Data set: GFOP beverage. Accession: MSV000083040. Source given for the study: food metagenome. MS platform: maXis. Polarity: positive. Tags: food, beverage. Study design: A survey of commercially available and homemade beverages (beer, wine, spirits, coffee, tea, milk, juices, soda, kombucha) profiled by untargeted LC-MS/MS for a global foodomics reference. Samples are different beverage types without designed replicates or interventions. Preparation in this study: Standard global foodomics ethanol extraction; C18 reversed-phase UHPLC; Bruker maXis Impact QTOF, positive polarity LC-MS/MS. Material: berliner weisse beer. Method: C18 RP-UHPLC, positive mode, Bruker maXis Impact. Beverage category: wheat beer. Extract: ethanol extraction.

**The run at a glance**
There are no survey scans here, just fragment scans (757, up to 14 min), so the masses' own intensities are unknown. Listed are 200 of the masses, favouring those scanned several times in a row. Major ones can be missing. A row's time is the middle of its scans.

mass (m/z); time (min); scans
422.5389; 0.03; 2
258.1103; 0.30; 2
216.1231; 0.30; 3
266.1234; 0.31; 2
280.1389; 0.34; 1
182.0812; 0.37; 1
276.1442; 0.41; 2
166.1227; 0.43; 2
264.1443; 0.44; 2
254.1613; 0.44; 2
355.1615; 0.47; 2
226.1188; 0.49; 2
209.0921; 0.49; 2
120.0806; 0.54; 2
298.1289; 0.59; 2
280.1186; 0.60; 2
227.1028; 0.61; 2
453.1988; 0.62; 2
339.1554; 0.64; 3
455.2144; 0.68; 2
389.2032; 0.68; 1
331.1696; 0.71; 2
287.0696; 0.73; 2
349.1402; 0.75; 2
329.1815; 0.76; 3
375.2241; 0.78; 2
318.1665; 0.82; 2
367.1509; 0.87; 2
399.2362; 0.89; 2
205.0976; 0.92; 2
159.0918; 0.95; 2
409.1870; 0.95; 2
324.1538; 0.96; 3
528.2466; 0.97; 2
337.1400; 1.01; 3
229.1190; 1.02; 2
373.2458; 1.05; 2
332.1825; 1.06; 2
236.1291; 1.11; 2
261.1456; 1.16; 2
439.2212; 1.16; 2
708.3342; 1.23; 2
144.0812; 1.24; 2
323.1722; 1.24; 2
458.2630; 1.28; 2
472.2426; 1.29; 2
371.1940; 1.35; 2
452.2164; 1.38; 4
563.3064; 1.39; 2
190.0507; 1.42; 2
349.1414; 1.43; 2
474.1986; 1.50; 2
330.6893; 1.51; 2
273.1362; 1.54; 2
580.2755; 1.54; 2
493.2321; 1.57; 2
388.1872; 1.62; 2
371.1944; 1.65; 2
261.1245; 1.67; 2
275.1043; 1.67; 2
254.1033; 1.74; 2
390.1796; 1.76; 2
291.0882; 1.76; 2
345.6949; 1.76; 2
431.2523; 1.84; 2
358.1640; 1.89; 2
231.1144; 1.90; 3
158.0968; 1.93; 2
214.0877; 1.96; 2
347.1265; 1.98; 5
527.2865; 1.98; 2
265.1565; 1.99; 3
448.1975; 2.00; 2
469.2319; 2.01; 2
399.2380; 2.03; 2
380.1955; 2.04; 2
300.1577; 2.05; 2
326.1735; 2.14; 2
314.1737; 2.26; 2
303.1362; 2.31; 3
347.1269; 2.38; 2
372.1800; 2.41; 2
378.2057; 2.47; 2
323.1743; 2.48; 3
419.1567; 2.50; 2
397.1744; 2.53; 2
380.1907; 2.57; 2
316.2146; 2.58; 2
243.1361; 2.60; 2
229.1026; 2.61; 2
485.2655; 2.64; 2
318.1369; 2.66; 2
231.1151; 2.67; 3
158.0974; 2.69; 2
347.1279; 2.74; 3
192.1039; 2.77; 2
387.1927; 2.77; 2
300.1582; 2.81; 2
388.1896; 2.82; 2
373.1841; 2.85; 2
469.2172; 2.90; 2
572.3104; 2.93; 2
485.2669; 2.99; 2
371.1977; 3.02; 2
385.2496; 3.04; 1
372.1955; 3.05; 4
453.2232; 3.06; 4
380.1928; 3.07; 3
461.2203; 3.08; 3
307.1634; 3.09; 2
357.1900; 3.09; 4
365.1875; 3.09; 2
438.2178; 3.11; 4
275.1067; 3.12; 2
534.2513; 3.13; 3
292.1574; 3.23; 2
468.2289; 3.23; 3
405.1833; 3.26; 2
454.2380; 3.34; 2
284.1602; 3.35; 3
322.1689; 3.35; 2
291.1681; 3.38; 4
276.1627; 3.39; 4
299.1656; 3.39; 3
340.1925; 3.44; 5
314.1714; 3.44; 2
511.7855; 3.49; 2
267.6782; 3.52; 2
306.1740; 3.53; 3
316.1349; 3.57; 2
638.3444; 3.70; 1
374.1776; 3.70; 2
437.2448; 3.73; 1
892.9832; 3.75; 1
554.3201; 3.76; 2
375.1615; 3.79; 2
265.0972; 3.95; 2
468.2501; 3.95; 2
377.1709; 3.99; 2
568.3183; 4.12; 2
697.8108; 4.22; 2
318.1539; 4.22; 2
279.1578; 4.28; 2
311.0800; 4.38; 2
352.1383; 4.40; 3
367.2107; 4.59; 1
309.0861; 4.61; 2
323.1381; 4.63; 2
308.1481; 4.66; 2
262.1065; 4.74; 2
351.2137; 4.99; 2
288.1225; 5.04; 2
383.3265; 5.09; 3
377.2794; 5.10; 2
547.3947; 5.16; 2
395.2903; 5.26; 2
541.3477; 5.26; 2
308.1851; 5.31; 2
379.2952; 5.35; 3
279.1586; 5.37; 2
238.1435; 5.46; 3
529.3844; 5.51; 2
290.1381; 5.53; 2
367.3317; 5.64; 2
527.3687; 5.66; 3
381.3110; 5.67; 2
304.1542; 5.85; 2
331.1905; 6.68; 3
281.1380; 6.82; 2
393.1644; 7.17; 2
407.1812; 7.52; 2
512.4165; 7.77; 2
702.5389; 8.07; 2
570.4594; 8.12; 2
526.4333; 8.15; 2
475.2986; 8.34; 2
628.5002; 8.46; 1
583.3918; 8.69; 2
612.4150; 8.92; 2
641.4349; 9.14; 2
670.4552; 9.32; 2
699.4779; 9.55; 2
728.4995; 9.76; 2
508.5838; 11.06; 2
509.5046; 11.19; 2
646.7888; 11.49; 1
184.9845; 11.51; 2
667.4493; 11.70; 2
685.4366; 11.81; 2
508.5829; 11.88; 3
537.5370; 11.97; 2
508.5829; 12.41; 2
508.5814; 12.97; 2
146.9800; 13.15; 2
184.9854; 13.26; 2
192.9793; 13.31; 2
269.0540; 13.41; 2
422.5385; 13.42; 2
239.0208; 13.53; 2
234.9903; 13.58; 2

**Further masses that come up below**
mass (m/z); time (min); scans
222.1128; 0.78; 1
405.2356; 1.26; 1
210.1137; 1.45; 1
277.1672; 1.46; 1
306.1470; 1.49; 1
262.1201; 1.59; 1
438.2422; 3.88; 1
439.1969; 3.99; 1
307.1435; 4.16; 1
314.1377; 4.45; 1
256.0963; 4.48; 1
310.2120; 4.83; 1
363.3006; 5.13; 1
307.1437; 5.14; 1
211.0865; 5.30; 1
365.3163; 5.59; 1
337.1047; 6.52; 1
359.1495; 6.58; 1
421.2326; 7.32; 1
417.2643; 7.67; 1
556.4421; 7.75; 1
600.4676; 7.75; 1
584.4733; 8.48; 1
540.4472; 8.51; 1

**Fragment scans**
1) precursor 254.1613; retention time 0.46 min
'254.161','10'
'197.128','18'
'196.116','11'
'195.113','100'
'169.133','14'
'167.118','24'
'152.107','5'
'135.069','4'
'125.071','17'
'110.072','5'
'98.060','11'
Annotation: Tentatively Verpacamide A, NC(N)=NCCCC1NC(=O)C2CCCN2C1=O or a related isomer (C11H19N5O2, [M+H]+). Confidence 0.62.
Fragment ions:
- 254.161: precursor
- 197.128: C10H17N2O2+ (CH3N3 lost)
- 195.113: C10H15N2O2+ (CH5N3 lost)
- 169.133: C9H17N2O+ (C2H3N3O lost)
- 167.118: C9H15N2O+ (C2H5N3O lost)
- 152.107: C9H14NO+
- 125.071: C6H9N2O+
- 110.072: C5H8N3+
- 98.060: C5H8NO+

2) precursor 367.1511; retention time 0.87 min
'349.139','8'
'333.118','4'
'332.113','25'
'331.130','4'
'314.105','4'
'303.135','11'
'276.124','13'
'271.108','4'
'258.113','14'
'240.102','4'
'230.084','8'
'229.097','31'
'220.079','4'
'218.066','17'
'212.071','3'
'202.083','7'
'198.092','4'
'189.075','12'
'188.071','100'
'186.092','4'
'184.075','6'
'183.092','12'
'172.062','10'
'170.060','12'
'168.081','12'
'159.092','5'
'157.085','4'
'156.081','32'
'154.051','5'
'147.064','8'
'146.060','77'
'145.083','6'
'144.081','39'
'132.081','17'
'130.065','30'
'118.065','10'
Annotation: Putatively 1-beta-D-Glucopyranosyl-L-tryptophan (C17H22N2O7, [M+H]+): NC(Cc1cn(C2OC(CO)C(O)C(O)C2O)c2ccccc12)C(=O)O. Compound class: Nucleosides, nucleotides, and analogues / Nucleoside and nucleotide analogues.
Fragment ions:
- 332.113: C17H18NO6+ (H2O + NH3 lost)
- 314.105: C17H16NO5+ (2 H2O + NH3 lost)
- 303.135: C16H19N2O4+ (CH2O2 + H2O lost)
- 276.124: C15H18NO4+ (C2H5NO3 lost)
- 258.113: C15H16NO3+
- 240.102: C15H14NO2+
- 229.097: C13H13N2O2+
- 218.066: C8H12NO6+
- 198.092: C13H12NO+
- 188.071: C11H10NO2+
- 186.092: C12H12NO+
- 184.075: C12H10NO+
- 183.092: C12H11N2+
- 172.062: C7H10NO4+
- 170.060: C11H8NO+
- 168.081: C12H10N+
- 159.092: C10H11N2+ tryptophan immonium
- 156.081: C11H10N+
- 154.051: C7H8NO3+
- 146.060: C9H8NO+
- 144.081: C10H10N+
- 132.081: C9H10N+
- 130.065: C9H8N+ indolylmethyl (quinolinium)
- 118.065: C8H8N+

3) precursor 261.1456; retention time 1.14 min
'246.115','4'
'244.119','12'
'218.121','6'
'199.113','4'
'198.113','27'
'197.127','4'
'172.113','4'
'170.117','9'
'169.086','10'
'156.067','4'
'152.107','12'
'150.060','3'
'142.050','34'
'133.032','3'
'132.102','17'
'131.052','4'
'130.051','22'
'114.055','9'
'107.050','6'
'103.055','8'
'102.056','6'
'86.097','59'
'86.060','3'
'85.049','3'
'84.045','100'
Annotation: [M+H]+ of C11H20N2O5: gamma-Glutamylleucine, CC(C)CC(NC(=O)CCC(N)C(=O)O)C(=O)O, or an isomer much like it. Confidence 0.90. Likely class: Carboxylic acids and derivatives.
Structure candidates for C11H20N2O5 [M+H]+, most likely first:
- 0.47 gamma-Glutamylleucine, CC(C)CC(NC(=O)CCC(N)C(=O)O)C(=O)O
- 0.05 gamma-Glu-Ile, CCC(C)C(NC(=O)CCC(N)C(=O)O)C(=O)O
- 0.04 CC(C)CC(NC(CCC(N)=O)C(=O)O)C(=O)O
- 0.03 Glu-Leu, CC(C)CC(NC(=O)C(N)CCC(=O)O)C(=O)O
- 0.41 something else
Fragment ions:
- 244.119: C11H18NO5+ (NH3 lost)
- 198.113: C10H16NO3+ (CH5NO2 lost)
- 170.117: C9H16NO2+ (C2H5NO3 lost)
- 169.086: C9H13O3+ (C2H8N2O2 lost)
- 152.107: C9H14NO+
- 142.050: C6H8NO3+
- 132.102: C6H14NO2+
- 130.051: C5H8NO3+
- 114.055: C5H8NO2+
- 107.050: C7H7O+
- 103.055: C8H7+
- 102.056: C4H8NO2+
- 86.097: C5H12N+
- 84.045: C4H6NO+

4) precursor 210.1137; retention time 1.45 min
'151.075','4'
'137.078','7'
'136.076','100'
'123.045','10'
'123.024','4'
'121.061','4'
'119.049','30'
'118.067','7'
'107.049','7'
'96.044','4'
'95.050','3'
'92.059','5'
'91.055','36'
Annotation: [M+H]+ of C11H15NO3: Tyrosine ethyl ester, CCOC(=O)C(N)Cc1ccc(O)cc1. Confidence 0.93. Likely class: Carboxylic acids and derivatives.
Structure candidates for C11H15NO3 [M+H]+, most likely first:
- 0.93 Tyrosine ethyl ester, CCOC(=O)C(N)Cc1ccc(O)cc1
- 0.07 something else
Fragment ions:
- 151.075: C9H11O2+ (C2H5NO lost)
- 136.076: C8H10NO+ tyrosine immonium
- 123.045: C7H7O2+ (C4H9NO lost)
- 119.049: C8H7O+ (C3H9NO2 lost)
- 107.049: C7H7O+ hydroxybenzyl
- 91.055: C7H7+ benzyl/tropylium

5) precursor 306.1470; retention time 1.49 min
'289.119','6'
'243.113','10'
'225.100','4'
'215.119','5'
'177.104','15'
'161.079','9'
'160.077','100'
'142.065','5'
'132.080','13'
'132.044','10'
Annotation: Tentatively NC(CCC(=O)NCCc1c[nH]c2ccc(O)cc12)C(=O)O (C15H19N3O4, [M+H]+). Confidence 0.53. Likely class: Carboxylic acids and derivatives.
Structure candidates for C15H19N3O4 [M+H]+, most likely first:
- 0.53 NC(CCC(=O)NCCc1c[nH]c2ccc(O)cc12)C(=O)O
- 0.09 NC(=O)CCC(NCCc1c[nH]c2ccc(O)cc12)C(=O)O
- 0.38 something else
Fragment ions:
- 289.119: C15H17N2O4+ (NH3 lost)
- 243.113: C14H15N2O2+ (CH5NO2 lost)
- 215.119: C13H15N2O+ (C2H5NO3 lost)
- 177.104: C10H13N2O+
- 160.077: C10H10NO+
- 142.065: C10H8N+
- 132.080: C9H10N+
- 132.044: C8H6NO+

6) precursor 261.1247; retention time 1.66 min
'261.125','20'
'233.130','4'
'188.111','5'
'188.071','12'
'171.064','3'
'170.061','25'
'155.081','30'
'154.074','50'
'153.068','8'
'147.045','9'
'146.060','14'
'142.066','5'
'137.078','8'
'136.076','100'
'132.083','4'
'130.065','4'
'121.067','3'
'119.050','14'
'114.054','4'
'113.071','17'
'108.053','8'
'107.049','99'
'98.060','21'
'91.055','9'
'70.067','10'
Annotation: Putatively cyclo(tyrosyl-prolyl) (C14H16N2O3, [M+H]+): O=C1C(Cc2ccc(O)cc2)N=C(O)C2CCCN12. Belongs to Organic acids and derivatives / Carboxylic acids and derivatives.
Fragment ions:
- 261.125: precursor
- 233.130: C13H17N2O2+ (CO lost)
- 155.081: C7H11N2O2+ (*C1N=C(O)C2CCCN2C1=O)
- 147.045: C9H7O2+
- 136.076: C8H10NO+ tyrosine immonium
- 119.050: C8H7O+
- 114.054: C5H8NO2+
- 113.071: C5H9N2O+
- 107.049: C7H7O+ hydroxybenzyl
- 98.060: C5H8NO+
- 91.055: C7H7+ benzyl/tropylium
- 70.067: C4H8N+ pyrrolinium (proline/pyrrolidine immonium)

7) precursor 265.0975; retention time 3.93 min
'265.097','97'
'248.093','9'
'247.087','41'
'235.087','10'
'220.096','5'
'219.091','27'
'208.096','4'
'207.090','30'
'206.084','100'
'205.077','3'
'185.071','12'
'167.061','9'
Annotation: [M+H]+ of C16H12N2O2, probably Perlolyrine, OCc1ccc(-c2nccc3c2[nH]c2ccccc23)o1. Confidence 0.74.
Structure candidates for C16H12N2O2 [M+H]+, most likely first:
- 0.74 Perlolyrine, OCc1ccc(-c2nccc3c2[nH]c2ccccc23)o1
- 0.26 something else
Fragment ions:
- 265.097: precursor
- 247.087: C16H11N2O+ (H2O lost)
- 235.087: C15H11N2O+ (CH2O lost)
- 219.091: C15H11N2+ (CH2O2 lost)
- 185.071: C11H9N2O+ (C5H4O lost)
- 167.061: C11H7N2+ (*c1nccc2c1[nH]c1ccccc12)

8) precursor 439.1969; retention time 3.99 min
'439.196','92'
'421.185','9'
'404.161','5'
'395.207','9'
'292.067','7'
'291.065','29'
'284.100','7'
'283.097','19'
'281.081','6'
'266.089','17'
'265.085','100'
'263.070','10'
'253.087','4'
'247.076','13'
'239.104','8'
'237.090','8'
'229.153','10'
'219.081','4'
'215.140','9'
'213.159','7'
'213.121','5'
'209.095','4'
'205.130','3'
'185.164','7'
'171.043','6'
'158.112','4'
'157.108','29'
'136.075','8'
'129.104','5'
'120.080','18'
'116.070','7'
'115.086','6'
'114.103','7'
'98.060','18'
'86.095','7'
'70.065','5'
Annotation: Tentatively NC(N)=NCCCCNC(=O)C1c2cc(C=CC(=O)O)ccc2OC1c1ccc(O)cc1 or a related isomer (C23H26N4O5, [M+H]+). Confidence 0.51.
Structure candidates for C23H26N4O5 [M+H]+, most likely first:
- 0.38 NC(N)=NCCCCNC(=O)C1c2cc(C=CC(=O)O)ccc2OC1c1ccc(O)cc1
- 0.07 NC(N)=NCCCCNC(=O)C=Cc1ccc2c(c1)C(C(=O)O)C(c1ccc(O)cc1)O2
- 0.03 N=C(N)NCCCCNC(=O)C1C(=Cc2ccc(O)cc2)C(=O)OC1c1ccc(O)cc1 (in silico)
- 0.52 something else
Fragment ions:
- 439.196: precursor
- 421.185: C23H25N4O4+ (H2O lost)
- 404.161: C23H22N3O4+ (H2O + NH3 lost)
- 395.207: C22H27N4O3+ (CO2 lost)
- 291.065: C18H11O4+
- 283.097: C17H15O4+
- 281.081: C17H13O4+
- 265.085: C17H13O3+
- 263.070: C17H11O3+
- 247.076: C17H11O2+
- 229.153: C11H21N2O3+
- 215.140: C10H19N2O3+
- 213.159: C11H21N2O2+
- 157.108: C6H13N4O+
- 136.075: C8H10NO+
- 120.080: C8H10N+
- 116.070: C5H10NO2+
- 115.086: C5H11N2O+
- 114.103: C5H12N3+
- 98.060: C5H8NO+
- 86.095: C5H12N+
- 70.065: C4H8N+

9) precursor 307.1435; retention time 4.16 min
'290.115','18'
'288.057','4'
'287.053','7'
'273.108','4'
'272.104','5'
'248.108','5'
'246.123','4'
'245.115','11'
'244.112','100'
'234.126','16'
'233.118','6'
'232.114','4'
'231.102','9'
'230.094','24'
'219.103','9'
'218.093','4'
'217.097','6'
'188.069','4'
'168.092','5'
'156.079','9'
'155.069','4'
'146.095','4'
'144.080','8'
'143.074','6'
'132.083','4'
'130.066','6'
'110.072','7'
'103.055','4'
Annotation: Tentatively O=C(O)C1Cc2c([nH]c3ccccc23)C(Cc2ccccc2)N1 (C19H18N2O2, [M+H]+). Confidence 0.67.
Structure candidates for C19H18N2O2 [M+H]+, most likely first:
- 0.67 O=C(O)C1Cc2c([nH]c3ccccc23)C(Cc2ccccc2)N1
- 0.33 something else
Fragment ions:
- 290.115: C19H16NO2+ (NH3 lost)
- 272.104: C19H14NO+ (H2O + NH3 lost)
- 248.108: C17H14NO+ (C2H5NO lost)
- 244.112: C18H14N+ (CH5NO2 lost)
- 234.126: C17H16N+ (C2H3NO2 lost)
- 232.114: C17H14N+ (C2H5NO2 lost)
- 217.097: C12H13N2O2+ (C7H6 lost)
- 188.069: C11H10NO2+
- 144.080: C10H10N+
- 130.066: C9H8N+

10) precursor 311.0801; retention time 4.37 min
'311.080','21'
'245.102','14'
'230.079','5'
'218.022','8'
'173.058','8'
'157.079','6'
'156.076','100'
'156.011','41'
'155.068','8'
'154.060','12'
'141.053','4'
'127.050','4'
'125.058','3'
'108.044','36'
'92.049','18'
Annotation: [M+H]+ of C12H14N4O4S, probably Sulfadimethoxine, COc1cc(NS(=O)(=O)c2ccc(N)cc2)nc(OC)n1. Confidence 0.79. Likely class: Benzene and substituted derivatives.
Structure candidates for C12H14N4O4S [M+H]+, most likely first:
- 0.79 Sulfadimethoxine, COc1cc(NS(=O)(=O)c2ccc(N)cc2)nc(OC)n1
- 0.09 sulphamoprine, COc1cc(OC)nc(NS(=O)(=O)c2ccc(N)cc2)n1
- 0.05 Sulfadoxine, COc1ncnc(NS(=O)(=O)c2ccc(N)cc2)c1OC
- 0.07 something else
Fragment ions:
- 311.080: precursor
- 245.102: C12H13N4O2+ (H2O2S lost)
- 218.022: C6H8N3O4S+ (*S(=O)(=O)Nc1cc(OC)nc(OC)n1)
- 156.076: C6H10N3O2+ (*Nc1cc(OC)nc(OC)n1)
- 156.011: C6H6NO2S+ (*S(=O)(=O)c1ccc(N)cc1)
- 154.060: C6H8N3O2+ (*Nc1cc(OC)nc(OC)n1)
- 108.044: C6H6NO+
- 92.049: C6H6N+ (*c1ccc(N)cc1)

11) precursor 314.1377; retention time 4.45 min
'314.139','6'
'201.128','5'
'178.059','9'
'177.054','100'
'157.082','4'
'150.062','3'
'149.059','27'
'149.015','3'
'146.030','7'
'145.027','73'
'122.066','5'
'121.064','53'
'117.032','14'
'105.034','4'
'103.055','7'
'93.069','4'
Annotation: [M+H]+ of feruloyltyramine (C18H19NO4); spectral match. COc1cc(C=CC(=O)NCCc2ccc(O)cc2)ccc1O. Compound class: Benzenoids / Phenols.
Fragment ions:
- 314.139: precursor
- 177.054: C10H9O3+ feruloyl acylium
- 149.059: C9H9O2+ (*C=Cc1ccc(O)c(OC)c1)
- 145.027: C9H5O2+
- 121.064: C8H9O+ (*CCc1ccc(O)cc1)
- 117.032: C8H5O+
- 103.055: C8H7+
- 93.069: C7H9+

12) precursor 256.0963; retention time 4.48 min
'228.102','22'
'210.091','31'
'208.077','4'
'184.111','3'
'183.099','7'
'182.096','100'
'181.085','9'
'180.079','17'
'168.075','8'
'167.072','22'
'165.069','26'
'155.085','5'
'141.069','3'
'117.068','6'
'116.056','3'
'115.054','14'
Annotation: Tentatively O=Cc1ccc2n1C(Cc1ccccc1)C(=O)OC2 (C15H13NO3, [M+H]+). Confidence 0.63.
Structure candidates for C15H13NO3 [M+H]+, most likely first:
- 0.63 O=Cc1ccc2n1C(Cc1ccccc1)C(=O)OC2
- 0.04 O=C(O)Cc1cc2c([nH]1)C(=O)c1ccccc1CC2
- 0.33 something else
Fragment ions:
- 228.102: C14H14NO2+ (CO lost)
- 210.091: C14H12NO+ (CH2O2 lost)
- 182.096: C13H12N+ (C2H2O3 lost)
- 180.079: C13H10N+ (C2H4O3 lost)
- 165.069: C13H9+ (C2H5NO3 lost)
- 155.085: C12H11+
- 115.054: C9H7+

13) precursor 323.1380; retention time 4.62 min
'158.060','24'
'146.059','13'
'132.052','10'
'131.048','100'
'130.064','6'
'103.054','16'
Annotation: Tentatively O=C(C=Cc1ccccc1)NCCC1(O)C(=O)Nc2ccccc21 (C19H18N2O3, [M+H]+). Confidence 0.68.
Structure candidates for C19H18N2O3 [M+H]+, most likely first:
- 0.68 O=C(C=Cc1ccccc1)NCCC1(O)C(=O)Nc2ccccc21
- 0.32 something else
Fragment ions:
- 158.060: C10H8NO+
- 146.059: C9H8NO+
- 131.048: C9H7O+
- 130.064: C9H8N+
- 103.054: C8H7+

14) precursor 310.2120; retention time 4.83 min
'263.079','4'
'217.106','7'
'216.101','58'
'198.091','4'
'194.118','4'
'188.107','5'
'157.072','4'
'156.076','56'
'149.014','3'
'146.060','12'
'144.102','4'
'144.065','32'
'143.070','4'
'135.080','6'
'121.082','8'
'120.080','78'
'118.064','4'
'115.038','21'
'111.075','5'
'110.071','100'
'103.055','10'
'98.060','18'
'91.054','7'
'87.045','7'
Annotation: Neutral formula C16H27N3O3 ([M+H]+); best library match C10:0 N-Acyl Histidine, SMILES CCCCCCCCCC(=O)NC(Cc1c[nH]cn1)C(=O)O.
Fragment ions:
- 194.118: C11H16NO2+
- 156.076: C6H10N3O2+ (*NC(Cc1c[nH]cn1)C(=O)O)
- 146.060: C9H8NO+
- 144.102: C7H14NO2+
- 144.065: C6H10NO3+
- 143.070: C7H11O3+
- 135.080: C9H11O+
- 120.080: C8H10N+
- 118.064: C8H8N+
- 115.038: C5H7O3+
- 110.071: C5H8N3+ histidine immonium
- 103.055: C8H7+
- 98.060: C5H8NO+
- 91.054: C7H7+
- 87.045: C4H7O2+

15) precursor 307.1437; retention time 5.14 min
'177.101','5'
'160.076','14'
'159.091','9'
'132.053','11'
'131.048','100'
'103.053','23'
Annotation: Tentatively N-[2-(5-hydroxy-1H-indol-3-yl)ethyl]-3-phenylprop-2-enamide, O=C(C=Cc1ccccc1)NCCc1c[nH]c2ccc(O)cc12 (C19H18N2O2, [M+H]+). Confidence 0.61. Likely class: Indoles and derivatives.
Structure candidates for C19H18N2O2 [M+H]+, most likely first:
- 0.61 N-[2-(5-hydroxy-1H-indol-3-yl)ethyl]-3-phenylprop-2-enamide, O=C(C=Cc1ccccc1)NCCc1c[nH]c2ccc(O)cc12
- 0.39 something else
Fragment ions:
- 177.101: C10H13N2O+
- 160.076: C10H10NO+
- 159.091: C10H11N2+
- 131.048: C9H7O+
- 103.053: C8H7+

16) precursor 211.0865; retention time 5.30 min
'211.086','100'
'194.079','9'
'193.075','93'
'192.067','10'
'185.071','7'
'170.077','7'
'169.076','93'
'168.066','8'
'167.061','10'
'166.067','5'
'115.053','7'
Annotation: [M+H]+, C13H10N2O, CC(=O)c1nccc2c1[nH]c1ccccc12, 1-acetyl beta carboline [level 2]. Class: Harmala alkaloids.
Fragment ions:
- 211.086: precursor
- 193.075: C13H9N2+ (H2O lost)
- 185.071: C11H9N2O+ (C2H2 lost)
- 169.076: C11H9N2+ (C2H2O lost)
- 167.061: C11H7N2+ (C2H4O lost)
- 166.067: C12H8N+ (CH3NO lost)

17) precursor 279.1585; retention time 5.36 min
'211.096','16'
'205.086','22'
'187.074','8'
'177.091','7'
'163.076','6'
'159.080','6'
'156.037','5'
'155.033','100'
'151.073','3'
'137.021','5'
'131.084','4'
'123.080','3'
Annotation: Tentatively CC(C)=CCC1=C(O)C(O)(CC=C(C)C)C(=O)CC1=O (C16H22O4, [M+H]+). Confidence 0.53.
Structure candidates for C16H22O4 [M+H]+, most likely first:
- 0.53 CC(C)=CCC1=C(O)C(O)(CC=C(C)C)C(=O)CC1=O
- 0.47 something else
Fragment ions:
- 211.096: C11H15O4+ (C5H8 lost)
- 205.086: C12H13O3+ (C4H10O lost)
- 177.091: C11H13O2+
- 163.076: C10H11O2+
- 159.080: C11H11O+
- 155.033: C7H7O4+

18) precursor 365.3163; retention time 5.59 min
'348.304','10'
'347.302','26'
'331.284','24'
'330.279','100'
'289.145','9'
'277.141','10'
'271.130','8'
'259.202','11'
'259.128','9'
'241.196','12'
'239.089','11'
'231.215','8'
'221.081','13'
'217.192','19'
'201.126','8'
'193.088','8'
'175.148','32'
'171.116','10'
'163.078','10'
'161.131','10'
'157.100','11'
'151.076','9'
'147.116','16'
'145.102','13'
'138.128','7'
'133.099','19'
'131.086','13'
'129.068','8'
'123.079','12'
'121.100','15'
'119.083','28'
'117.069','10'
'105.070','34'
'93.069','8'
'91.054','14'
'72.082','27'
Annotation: A weak lead: FA 18:3;O amide of putrescine, C22H40N2O2, [M+H]+. Confidence 0.84.
Fragment ions:
- 330.279: C22H36NO+ (H2O + NH3 lost)
- 217.192: C11H25N2O2+
- 175.148: C13H19+
- 171.116: C13H15+
- 161.131: C12H17+
- 157.100: C12H13+
- 151.076: C9H11O2+
- 147.116: C11H15+
- 145.102: C11H13+
- 138.128: C9H16N+
- 131.086: C10H11+
- 129.068: C10H9+
- 123.079: C8H11O+
- 121.100: C9H13+
- 117.069: C9H9+
- 105.070: C8H9+
- 93.069: C7H9+
- 91.054: C7H7+
- 72.082: C4H10N+

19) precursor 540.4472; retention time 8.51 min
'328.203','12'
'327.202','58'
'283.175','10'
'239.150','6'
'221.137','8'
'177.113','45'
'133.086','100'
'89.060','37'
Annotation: Tentatively CCCCCCCCCCCCCCOCCOCCOCCOCCOCCOCCOCCO or a related isomer (C28H58O8, [M+NH4]+). Confidence 0.58. Likely class: Organooxygen compounds.
Fragment ions:
- 327.202: C14H31O8+
- 283.175: C12H27O7+
- 239.150: C10H23O6+

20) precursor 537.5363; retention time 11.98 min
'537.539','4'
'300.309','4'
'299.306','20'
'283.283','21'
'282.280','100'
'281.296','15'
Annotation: Tentatively N-[2-(hexadecanoylamino)ethyl]hexadecanamide, CCCCCCCCCCCCCCCC(=O)NCCNC(=O)CCCCCCCCCCCCCCC or a related isomer (C34H68N2O2, [M+H]+). Confidence 0.68. Likely class: Fatty Acyls.
Fragment ions:
- 537.539: precursor
- 299.306: C18H39N2O+
- 282.280: C18H36NO+
- 281.296: C18H37N2+

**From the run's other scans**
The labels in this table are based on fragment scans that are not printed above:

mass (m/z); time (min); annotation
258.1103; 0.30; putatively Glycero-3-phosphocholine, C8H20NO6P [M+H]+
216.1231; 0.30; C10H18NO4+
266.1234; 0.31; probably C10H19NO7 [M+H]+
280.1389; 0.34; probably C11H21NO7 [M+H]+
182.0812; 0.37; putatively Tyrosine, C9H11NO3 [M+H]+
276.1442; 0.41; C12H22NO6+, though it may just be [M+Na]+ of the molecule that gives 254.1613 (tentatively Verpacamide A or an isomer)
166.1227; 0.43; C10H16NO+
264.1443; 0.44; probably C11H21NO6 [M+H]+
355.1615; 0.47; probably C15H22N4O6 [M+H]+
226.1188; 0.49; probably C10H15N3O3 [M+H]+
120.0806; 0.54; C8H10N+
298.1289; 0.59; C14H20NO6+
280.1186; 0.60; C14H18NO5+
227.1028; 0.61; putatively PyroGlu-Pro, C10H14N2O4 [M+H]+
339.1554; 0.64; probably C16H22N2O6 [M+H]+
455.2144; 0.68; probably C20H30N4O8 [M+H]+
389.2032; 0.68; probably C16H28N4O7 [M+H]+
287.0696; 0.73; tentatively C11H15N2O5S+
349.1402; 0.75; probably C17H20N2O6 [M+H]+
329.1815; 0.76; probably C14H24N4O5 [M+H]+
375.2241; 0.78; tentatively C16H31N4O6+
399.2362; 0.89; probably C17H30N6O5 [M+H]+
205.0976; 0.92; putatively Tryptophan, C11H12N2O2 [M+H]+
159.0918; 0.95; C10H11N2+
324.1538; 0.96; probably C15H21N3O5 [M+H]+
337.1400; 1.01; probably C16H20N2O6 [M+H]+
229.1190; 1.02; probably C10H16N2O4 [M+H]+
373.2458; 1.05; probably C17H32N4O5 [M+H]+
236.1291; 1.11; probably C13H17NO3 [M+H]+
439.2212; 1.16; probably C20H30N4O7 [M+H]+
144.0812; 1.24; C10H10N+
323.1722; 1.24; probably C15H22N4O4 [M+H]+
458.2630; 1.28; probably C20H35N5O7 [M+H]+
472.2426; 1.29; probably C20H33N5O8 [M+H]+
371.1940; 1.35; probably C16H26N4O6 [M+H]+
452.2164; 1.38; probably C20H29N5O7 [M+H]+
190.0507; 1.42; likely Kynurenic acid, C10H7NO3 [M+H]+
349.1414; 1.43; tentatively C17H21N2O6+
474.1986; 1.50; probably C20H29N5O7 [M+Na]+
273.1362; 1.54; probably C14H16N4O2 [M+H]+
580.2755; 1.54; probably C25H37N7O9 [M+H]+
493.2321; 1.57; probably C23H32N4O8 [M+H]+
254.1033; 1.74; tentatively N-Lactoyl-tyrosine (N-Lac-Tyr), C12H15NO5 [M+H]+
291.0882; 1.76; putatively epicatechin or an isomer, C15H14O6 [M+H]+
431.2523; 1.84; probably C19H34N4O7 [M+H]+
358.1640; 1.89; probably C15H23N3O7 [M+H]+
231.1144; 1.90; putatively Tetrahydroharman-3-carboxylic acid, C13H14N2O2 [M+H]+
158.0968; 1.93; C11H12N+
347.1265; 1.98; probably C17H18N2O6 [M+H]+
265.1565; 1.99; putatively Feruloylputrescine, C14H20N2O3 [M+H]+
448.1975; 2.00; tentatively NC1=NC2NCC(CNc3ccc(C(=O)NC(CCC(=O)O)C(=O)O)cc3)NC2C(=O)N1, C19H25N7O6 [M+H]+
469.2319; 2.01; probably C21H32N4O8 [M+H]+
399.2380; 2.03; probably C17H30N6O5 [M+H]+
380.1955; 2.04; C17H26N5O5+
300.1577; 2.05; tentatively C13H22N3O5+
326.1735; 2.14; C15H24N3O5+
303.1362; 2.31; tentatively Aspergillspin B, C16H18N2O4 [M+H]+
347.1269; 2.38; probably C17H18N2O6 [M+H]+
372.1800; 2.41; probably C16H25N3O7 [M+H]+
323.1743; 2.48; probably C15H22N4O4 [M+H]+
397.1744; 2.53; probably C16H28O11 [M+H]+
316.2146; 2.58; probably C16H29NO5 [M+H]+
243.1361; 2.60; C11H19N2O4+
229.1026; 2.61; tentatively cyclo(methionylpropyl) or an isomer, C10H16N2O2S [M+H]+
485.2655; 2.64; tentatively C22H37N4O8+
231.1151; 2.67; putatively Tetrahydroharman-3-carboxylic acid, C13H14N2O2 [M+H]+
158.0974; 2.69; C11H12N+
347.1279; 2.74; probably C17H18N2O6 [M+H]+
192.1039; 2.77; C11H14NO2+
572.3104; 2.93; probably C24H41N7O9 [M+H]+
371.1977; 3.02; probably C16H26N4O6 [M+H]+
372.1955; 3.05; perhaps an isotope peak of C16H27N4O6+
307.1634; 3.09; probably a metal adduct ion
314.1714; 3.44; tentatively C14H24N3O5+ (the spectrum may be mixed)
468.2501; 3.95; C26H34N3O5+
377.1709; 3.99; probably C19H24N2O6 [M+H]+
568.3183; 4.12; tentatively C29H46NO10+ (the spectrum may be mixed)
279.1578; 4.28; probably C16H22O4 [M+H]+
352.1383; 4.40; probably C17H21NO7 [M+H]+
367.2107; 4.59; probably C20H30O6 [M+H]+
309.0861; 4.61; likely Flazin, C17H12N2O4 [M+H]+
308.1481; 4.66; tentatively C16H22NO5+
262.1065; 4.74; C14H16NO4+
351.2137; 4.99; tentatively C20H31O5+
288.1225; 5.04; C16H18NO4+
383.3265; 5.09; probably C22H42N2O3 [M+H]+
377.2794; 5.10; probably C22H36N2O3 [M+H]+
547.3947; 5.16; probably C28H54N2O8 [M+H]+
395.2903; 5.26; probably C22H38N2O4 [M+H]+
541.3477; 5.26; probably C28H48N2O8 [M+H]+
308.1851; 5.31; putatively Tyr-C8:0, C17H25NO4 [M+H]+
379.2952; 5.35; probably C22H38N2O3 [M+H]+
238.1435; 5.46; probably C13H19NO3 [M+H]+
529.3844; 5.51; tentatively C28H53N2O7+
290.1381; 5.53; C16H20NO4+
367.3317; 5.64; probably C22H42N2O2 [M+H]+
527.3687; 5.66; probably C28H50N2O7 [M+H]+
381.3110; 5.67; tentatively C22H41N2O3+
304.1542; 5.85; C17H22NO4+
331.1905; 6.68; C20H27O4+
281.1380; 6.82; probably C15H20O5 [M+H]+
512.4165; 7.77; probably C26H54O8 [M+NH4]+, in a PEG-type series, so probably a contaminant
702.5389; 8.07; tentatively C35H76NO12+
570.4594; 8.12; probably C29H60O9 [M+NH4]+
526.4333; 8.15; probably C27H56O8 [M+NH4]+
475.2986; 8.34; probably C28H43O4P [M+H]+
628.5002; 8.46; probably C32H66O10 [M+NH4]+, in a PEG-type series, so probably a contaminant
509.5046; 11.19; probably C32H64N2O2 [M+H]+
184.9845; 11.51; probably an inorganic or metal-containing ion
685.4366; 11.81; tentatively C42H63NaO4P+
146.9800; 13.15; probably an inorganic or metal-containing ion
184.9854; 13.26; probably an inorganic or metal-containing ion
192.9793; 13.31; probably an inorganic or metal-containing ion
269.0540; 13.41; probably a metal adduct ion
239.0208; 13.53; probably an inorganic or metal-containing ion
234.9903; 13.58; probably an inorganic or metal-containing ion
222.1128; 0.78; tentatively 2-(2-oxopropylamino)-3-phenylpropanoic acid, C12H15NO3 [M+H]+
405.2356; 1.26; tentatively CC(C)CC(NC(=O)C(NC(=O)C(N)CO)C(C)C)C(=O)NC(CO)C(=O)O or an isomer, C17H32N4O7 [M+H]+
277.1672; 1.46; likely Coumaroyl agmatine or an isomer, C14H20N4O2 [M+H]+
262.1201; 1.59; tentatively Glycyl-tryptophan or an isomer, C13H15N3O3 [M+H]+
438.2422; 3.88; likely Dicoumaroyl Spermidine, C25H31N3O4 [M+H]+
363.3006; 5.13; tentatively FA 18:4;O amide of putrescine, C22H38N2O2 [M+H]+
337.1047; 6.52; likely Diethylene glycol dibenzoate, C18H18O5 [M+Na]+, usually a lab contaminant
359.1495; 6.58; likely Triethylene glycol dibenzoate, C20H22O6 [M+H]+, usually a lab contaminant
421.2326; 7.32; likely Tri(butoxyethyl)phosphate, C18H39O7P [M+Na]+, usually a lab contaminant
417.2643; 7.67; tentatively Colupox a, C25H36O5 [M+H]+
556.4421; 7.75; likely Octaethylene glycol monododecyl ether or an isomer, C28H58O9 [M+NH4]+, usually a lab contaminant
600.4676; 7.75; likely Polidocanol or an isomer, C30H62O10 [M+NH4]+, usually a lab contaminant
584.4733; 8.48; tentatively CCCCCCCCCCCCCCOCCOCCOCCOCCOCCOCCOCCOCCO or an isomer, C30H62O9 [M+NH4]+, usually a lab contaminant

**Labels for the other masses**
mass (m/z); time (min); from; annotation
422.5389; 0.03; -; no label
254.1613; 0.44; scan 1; tentatively Verpacamide A or an isomer, C11H19N5O2 [M+H]+
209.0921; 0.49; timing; probably [M+H-NH3]+ of the molecule that gives 226.1188 (C10H15N3O3)
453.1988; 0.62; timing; probably [2M+H]+ of the molecule that gives 227.1028 (putatively PyroGlu-Pro)
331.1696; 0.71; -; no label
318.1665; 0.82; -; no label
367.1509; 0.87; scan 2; putatively 1-beta-D-Glucopyranosyl-L-tryptophan, C17H22N2O7 [M+H]+
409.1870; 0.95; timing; probably [2M+H]+ of the molecule that gives 205.0976 (putatively Tryptophan)
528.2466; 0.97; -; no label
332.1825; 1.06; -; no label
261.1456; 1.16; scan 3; gamma-Glutamylleucine or an isomer, C11H20N2O5 [M+H]+
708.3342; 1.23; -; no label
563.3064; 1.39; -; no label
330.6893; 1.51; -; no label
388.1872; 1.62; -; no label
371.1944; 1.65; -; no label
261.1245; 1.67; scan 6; putatively cyclo(tyrosyl-prolyl), C14H16N2O3 [M+H]+
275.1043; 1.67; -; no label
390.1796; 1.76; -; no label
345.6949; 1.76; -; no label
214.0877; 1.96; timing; probably [M+H-NH3]+ of the molecule that gives 231.1144 (putatively Tetrahydroharman-3-carboxylic acid)
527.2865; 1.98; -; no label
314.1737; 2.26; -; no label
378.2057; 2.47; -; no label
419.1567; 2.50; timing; probably [M+Na]+ of the molecule that gives 397.1744 (C16H28O11)
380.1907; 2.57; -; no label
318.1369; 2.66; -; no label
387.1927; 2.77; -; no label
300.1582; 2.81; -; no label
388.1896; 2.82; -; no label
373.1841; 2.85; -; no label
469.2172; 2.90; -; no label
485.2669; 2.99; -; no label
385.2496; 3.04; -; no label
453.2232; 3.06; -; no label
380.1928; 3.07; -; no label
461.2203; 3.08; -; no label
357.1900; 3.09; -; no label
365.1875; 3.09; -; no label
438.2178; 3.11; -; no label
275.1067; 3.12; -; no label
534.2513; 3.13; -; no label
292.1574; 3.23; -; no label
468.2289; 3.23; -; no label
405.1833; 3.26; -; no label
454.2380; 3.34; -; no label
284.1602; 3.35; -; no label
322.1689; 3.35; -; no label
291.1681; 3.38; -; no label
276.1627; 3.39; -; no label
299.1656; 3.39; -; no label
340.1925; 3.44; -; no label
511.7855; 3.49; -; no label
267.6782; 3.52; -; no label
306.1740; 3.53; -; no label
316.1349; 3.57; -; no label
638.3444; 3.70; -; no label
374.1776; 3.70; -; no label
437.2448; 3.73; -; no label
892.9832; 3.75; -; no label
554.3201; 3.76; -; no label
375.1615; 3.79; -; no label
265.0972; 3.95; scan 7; likely Perlolyrine, C16H12N2O2 [M+H]+
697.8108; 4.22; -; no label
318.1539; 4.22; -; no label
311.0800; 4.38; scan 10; likely Sulfadimethoxine, C12H14N4O4S [M+H]+, often an added standard
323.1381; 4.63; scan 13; tentatively O=C(C=Cc1ccccc1)NCCC1(O)C(=O)Nc2ccccc21, C19H18N2O3 [M+H]+
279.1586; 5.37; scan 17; tentatively CC(C)=CCC1=C(O)C(O)(CC=C(C)C)C(=O)CC1=O, C16H22O4 [M+H]+
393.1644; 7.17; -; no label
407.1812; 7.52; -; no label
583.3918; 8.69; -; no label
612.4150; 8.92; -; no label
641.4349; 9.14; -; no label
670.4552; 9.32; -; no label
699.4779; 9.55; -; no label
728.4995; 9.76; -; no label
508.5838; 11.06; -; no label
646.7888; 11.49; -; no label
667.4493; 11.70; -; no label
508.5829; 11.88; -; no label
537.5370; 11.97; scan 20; tentatively N-[2-(hexadecanoylamino)ethyl]hexadecanamide or an isomer, C34H68N2O2 [M+H]+, usually a lab contaminant
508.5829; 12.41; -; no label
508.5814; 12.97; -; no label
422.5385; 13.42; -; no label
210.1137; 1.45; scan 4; Tyrosine ethyl ester, C11H15NO3 [M+H]+
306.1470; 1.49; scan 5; tentatively NC(CCC(=O)NCCc1c[nH]c2ccc(O)cc12)C(=O)O, C15H19N3O4 [M+H]+
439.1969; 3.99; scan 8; tentatively NC(N)=NCCCCNC(=O)C1c2cc(C=CC(=O)O)ccc2OC1c1ccc(O)cc1 or an isomer, C23H26N4O5 [M+H]+
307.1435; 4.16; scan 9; tentatively O=C(O)C1Cc2c([nH]c3ccccc23)C(Cc2ccccc2)N1, C19H18N2O2 [M+H]+
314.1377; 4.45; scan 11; putatively feruloyltyramine, C18H19NO4 [M+H]+
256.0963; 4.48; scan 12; tentatively O=Cc1ccc2n1C(Cc1ccccc1)C(=O)OC2, C15H13NO3 [M+H]+
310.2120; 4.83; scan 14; putatively C10:0 N-Acyl Histidine, C16H27N3O3 [M+H]+
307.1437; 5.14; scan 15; tentatively N-[2-(5-hydroxy-1H-indol-3-yl)ethyl]-3-phenylprop-2-enamide, C19H18N2O2 [M+H]+
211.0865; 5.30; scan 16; putatively 1-acetyl beta carboline, C13H10N2O [M+H]+
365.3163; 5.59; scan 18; tentatively FA 18:3;O amide of putrescine, C22H40N2O2 [M+H]+
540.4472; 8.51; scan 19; tentatively CCCCCCCCCCCCCCOCCOCCOCCOCCOCCOCCOCCO or an isomer, C28H58O8 [M+NH4]+, usually a lab contaminant

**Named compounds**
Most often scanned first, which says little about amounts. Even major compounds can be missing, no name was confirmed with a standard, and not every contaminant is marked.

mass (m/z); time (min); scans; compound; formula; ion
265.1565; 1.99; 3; putatively Feruloylputrescine; C14H20N2O3; [M+H]+
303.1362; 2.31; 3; tentatively Aspergillspin B; C16H18N2O4; [M+H]+
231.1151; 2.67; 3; putatively Tetrahydroharman-3-carboxylic acid; C13H14N2O2; [M+H]+
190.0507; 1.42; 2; likely Kynurenic acid; C10H7NO3; [M+H]+
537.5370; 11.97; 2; tentatively N-[2-(hexadecanoylamino)ethyl]hexadecanamide or an isomer, usually a lab contaminant; C34H68N2O2; [M+H]+
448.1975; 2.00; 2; tentatively NC1=NC2NCC(CNc3ccc(C(=O)NC(CCC(=O)O)C(=O)O)cc3)NC2C(=O)N1; C19H25N7O6; [M+H]+
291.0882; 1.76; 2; putatively epicatechin or an isomer; C15H14O6; [M+H]+
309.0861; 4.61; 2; likely Flazin; C17H12N2O4; [M+H]+
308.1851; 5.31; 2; putatively Tyr-C8:0; C17H25NO4; [M+H]+
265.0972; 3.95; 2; likely Perlolyrine; C16H12N2O2; [M+H]+
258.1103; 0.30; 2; putatively Glycero-3-phosphocholine; C8H20NO6P; [M+H]+
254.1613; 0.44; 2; tentatively Verpacamide A or an isomer; C11H19N5O2; [M+H]+
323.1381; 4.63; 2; tentatively O=C(C=Cc1ccccc1)NCCC1(O)C(=O)Nc2ccccc21; C19H18N2O3; [M+H]+
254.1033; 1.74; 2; tentatively N-Lactoyl-tyrosine (N-Lac-Tyr); C12H15NO5; [M+H]+
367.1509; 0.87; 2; putatively 1-beta-D-Glucopyranosyl-L-tryptophan; C17H22N2O7; [M+H]+
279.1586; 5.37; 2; tentatively CC(C)=CCC1=C(O)C(O)(CC=C(C)C)C(=O)CC1=O; C16H22O4; [M+H]+
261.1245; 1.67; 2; putatively cyclo(tyrosyl-prolyl); C14H16N2O3; [M+H]+
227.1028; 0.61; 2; putatively PyroGlu-Pro; C10H14N2O4; [M+H]+
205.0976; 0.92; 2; putatively Tryptophan; C11H12N2O2; [M+H]+
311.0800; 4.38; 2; likely Sulfadimethoxine, often an added standard; C12H14N4O4S; [M+H]+
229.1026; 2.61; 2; tentatively cyclo(methionylpropyl) or an isomer; C10H16N2O2S; [M+H]+
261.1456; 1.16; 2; gamma-Glutamylleucine or an isomer; C11H20N2O5; [M+H]+
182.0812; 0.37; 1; putatively Tyrosine; C9H11NO3; [M+H]+
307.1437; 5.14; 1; tentatively N-[2-(5-hydroxy-1H-indol-3-yl)ethyl]-3-phenylprop-2-enamide; C19H18N2O2; [M+H]+
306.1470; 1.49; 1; tentatively NC(CCC(=O)NCCc1c[nH]c2ccc(O)cc12)C(=O)O; C15H19N3O4; [M+H]+
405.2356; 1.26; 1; tentatively CC(C)CC(NC(=O)C(NC(=O)C(N)CO)C(C)C)C(=O)NC(CO)C(=O)O or an isomer; C17H32N4O7; [M+H]+
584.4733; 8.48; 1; tentatively CCCCCCCCCCCCCCOCCOCCOCCOCCOCCOCCOCCOCCO or an isomer, usually a lab contaminant; C30H62O9; [M+NH4]+
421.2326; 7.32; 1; likely Tri(butoxyethyl)phosphate, usually a lab contaminant; C18H39O7P; [M+Na]+
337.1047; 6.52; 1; likely Diethylene glycol dibenzoate, usually a lab contaminant; C18H18O5; [M+Na]+
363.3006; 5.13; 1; tentatively FA 18:4;O amide of putrescine; C22H38N2O2; [M+H]+
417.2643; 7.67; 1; tentatively Colupox a; C25H36O5; [M+H]+
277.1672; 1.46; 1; likely Coumaroyl agmatine or an isomer; C14H20N4O2; [M+H]+
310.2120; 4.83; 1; putatively C10:0 N-Acyl Histidine; C16H27N3O3; [M+H]+
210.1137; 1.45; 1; Tyrosine ethyl ester; C11H15NO3; [M+H]+
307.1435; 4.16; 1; tentatively O=C(O)C1Cc2c([nH]c3ccccc23)C(Cc2ccccc2)N1; C19H18N2O2; [M+H]+
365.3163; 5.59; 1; tentatively FA 18:3;O amide of putrescine; C22H40N2O2; [M+H]+
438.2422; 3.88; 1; likely Dicoumaroyl Spermidine; C25H31N3O4; [M+H]+
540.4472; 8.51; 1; tentatively CCCCCCCCCCCCCCOCCOCCOCCOCCOCCOCCOCCO or an isomer, usually a lab contaminant; C28H58O8; [M+NH4]+
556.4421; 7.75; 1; likely Octaethylene glycol monododecyl ether or an isomer, usually a lab contaminant; C28H58O9; [M+NH4]+
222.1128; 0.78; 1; tentatively 2-(2-oxopropylamino)-3-phenylpropanoic acid; C12H15NO3; [M+H]+
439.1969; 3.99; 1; tentatively NC(N)=NCCCCNC(=O)C1c2cc(C=CC(=O)O)ccc2OC1c1ccc(O)cc1 or an isomer; C23H26N4O5; [M+H]+
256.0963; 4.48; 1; tentatively O=Cc1ccc2n1C(Cc1ccccc1)C(=O)OC2; C15H13NO3; [M+H]+
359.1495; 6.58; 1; likely Triethylene glycol dibenzoate, usually a lab contaminant; C20H22O6; [M+H]+
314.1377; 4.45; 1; putatively feruloyltyramine; C18H19NO4; [M+H]+
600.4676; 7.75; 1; likely Polidocanol or an isomer, usually a lab contaminant; C30H62O10; [M+NH4]+
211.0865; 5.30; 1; putatively 1-acetyl beta carboline; C13H10N2O; [M+H]+
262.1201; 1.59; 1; tentatively Glycyl-tryptophan or an isomer; C13H15N3O3; [M+H]+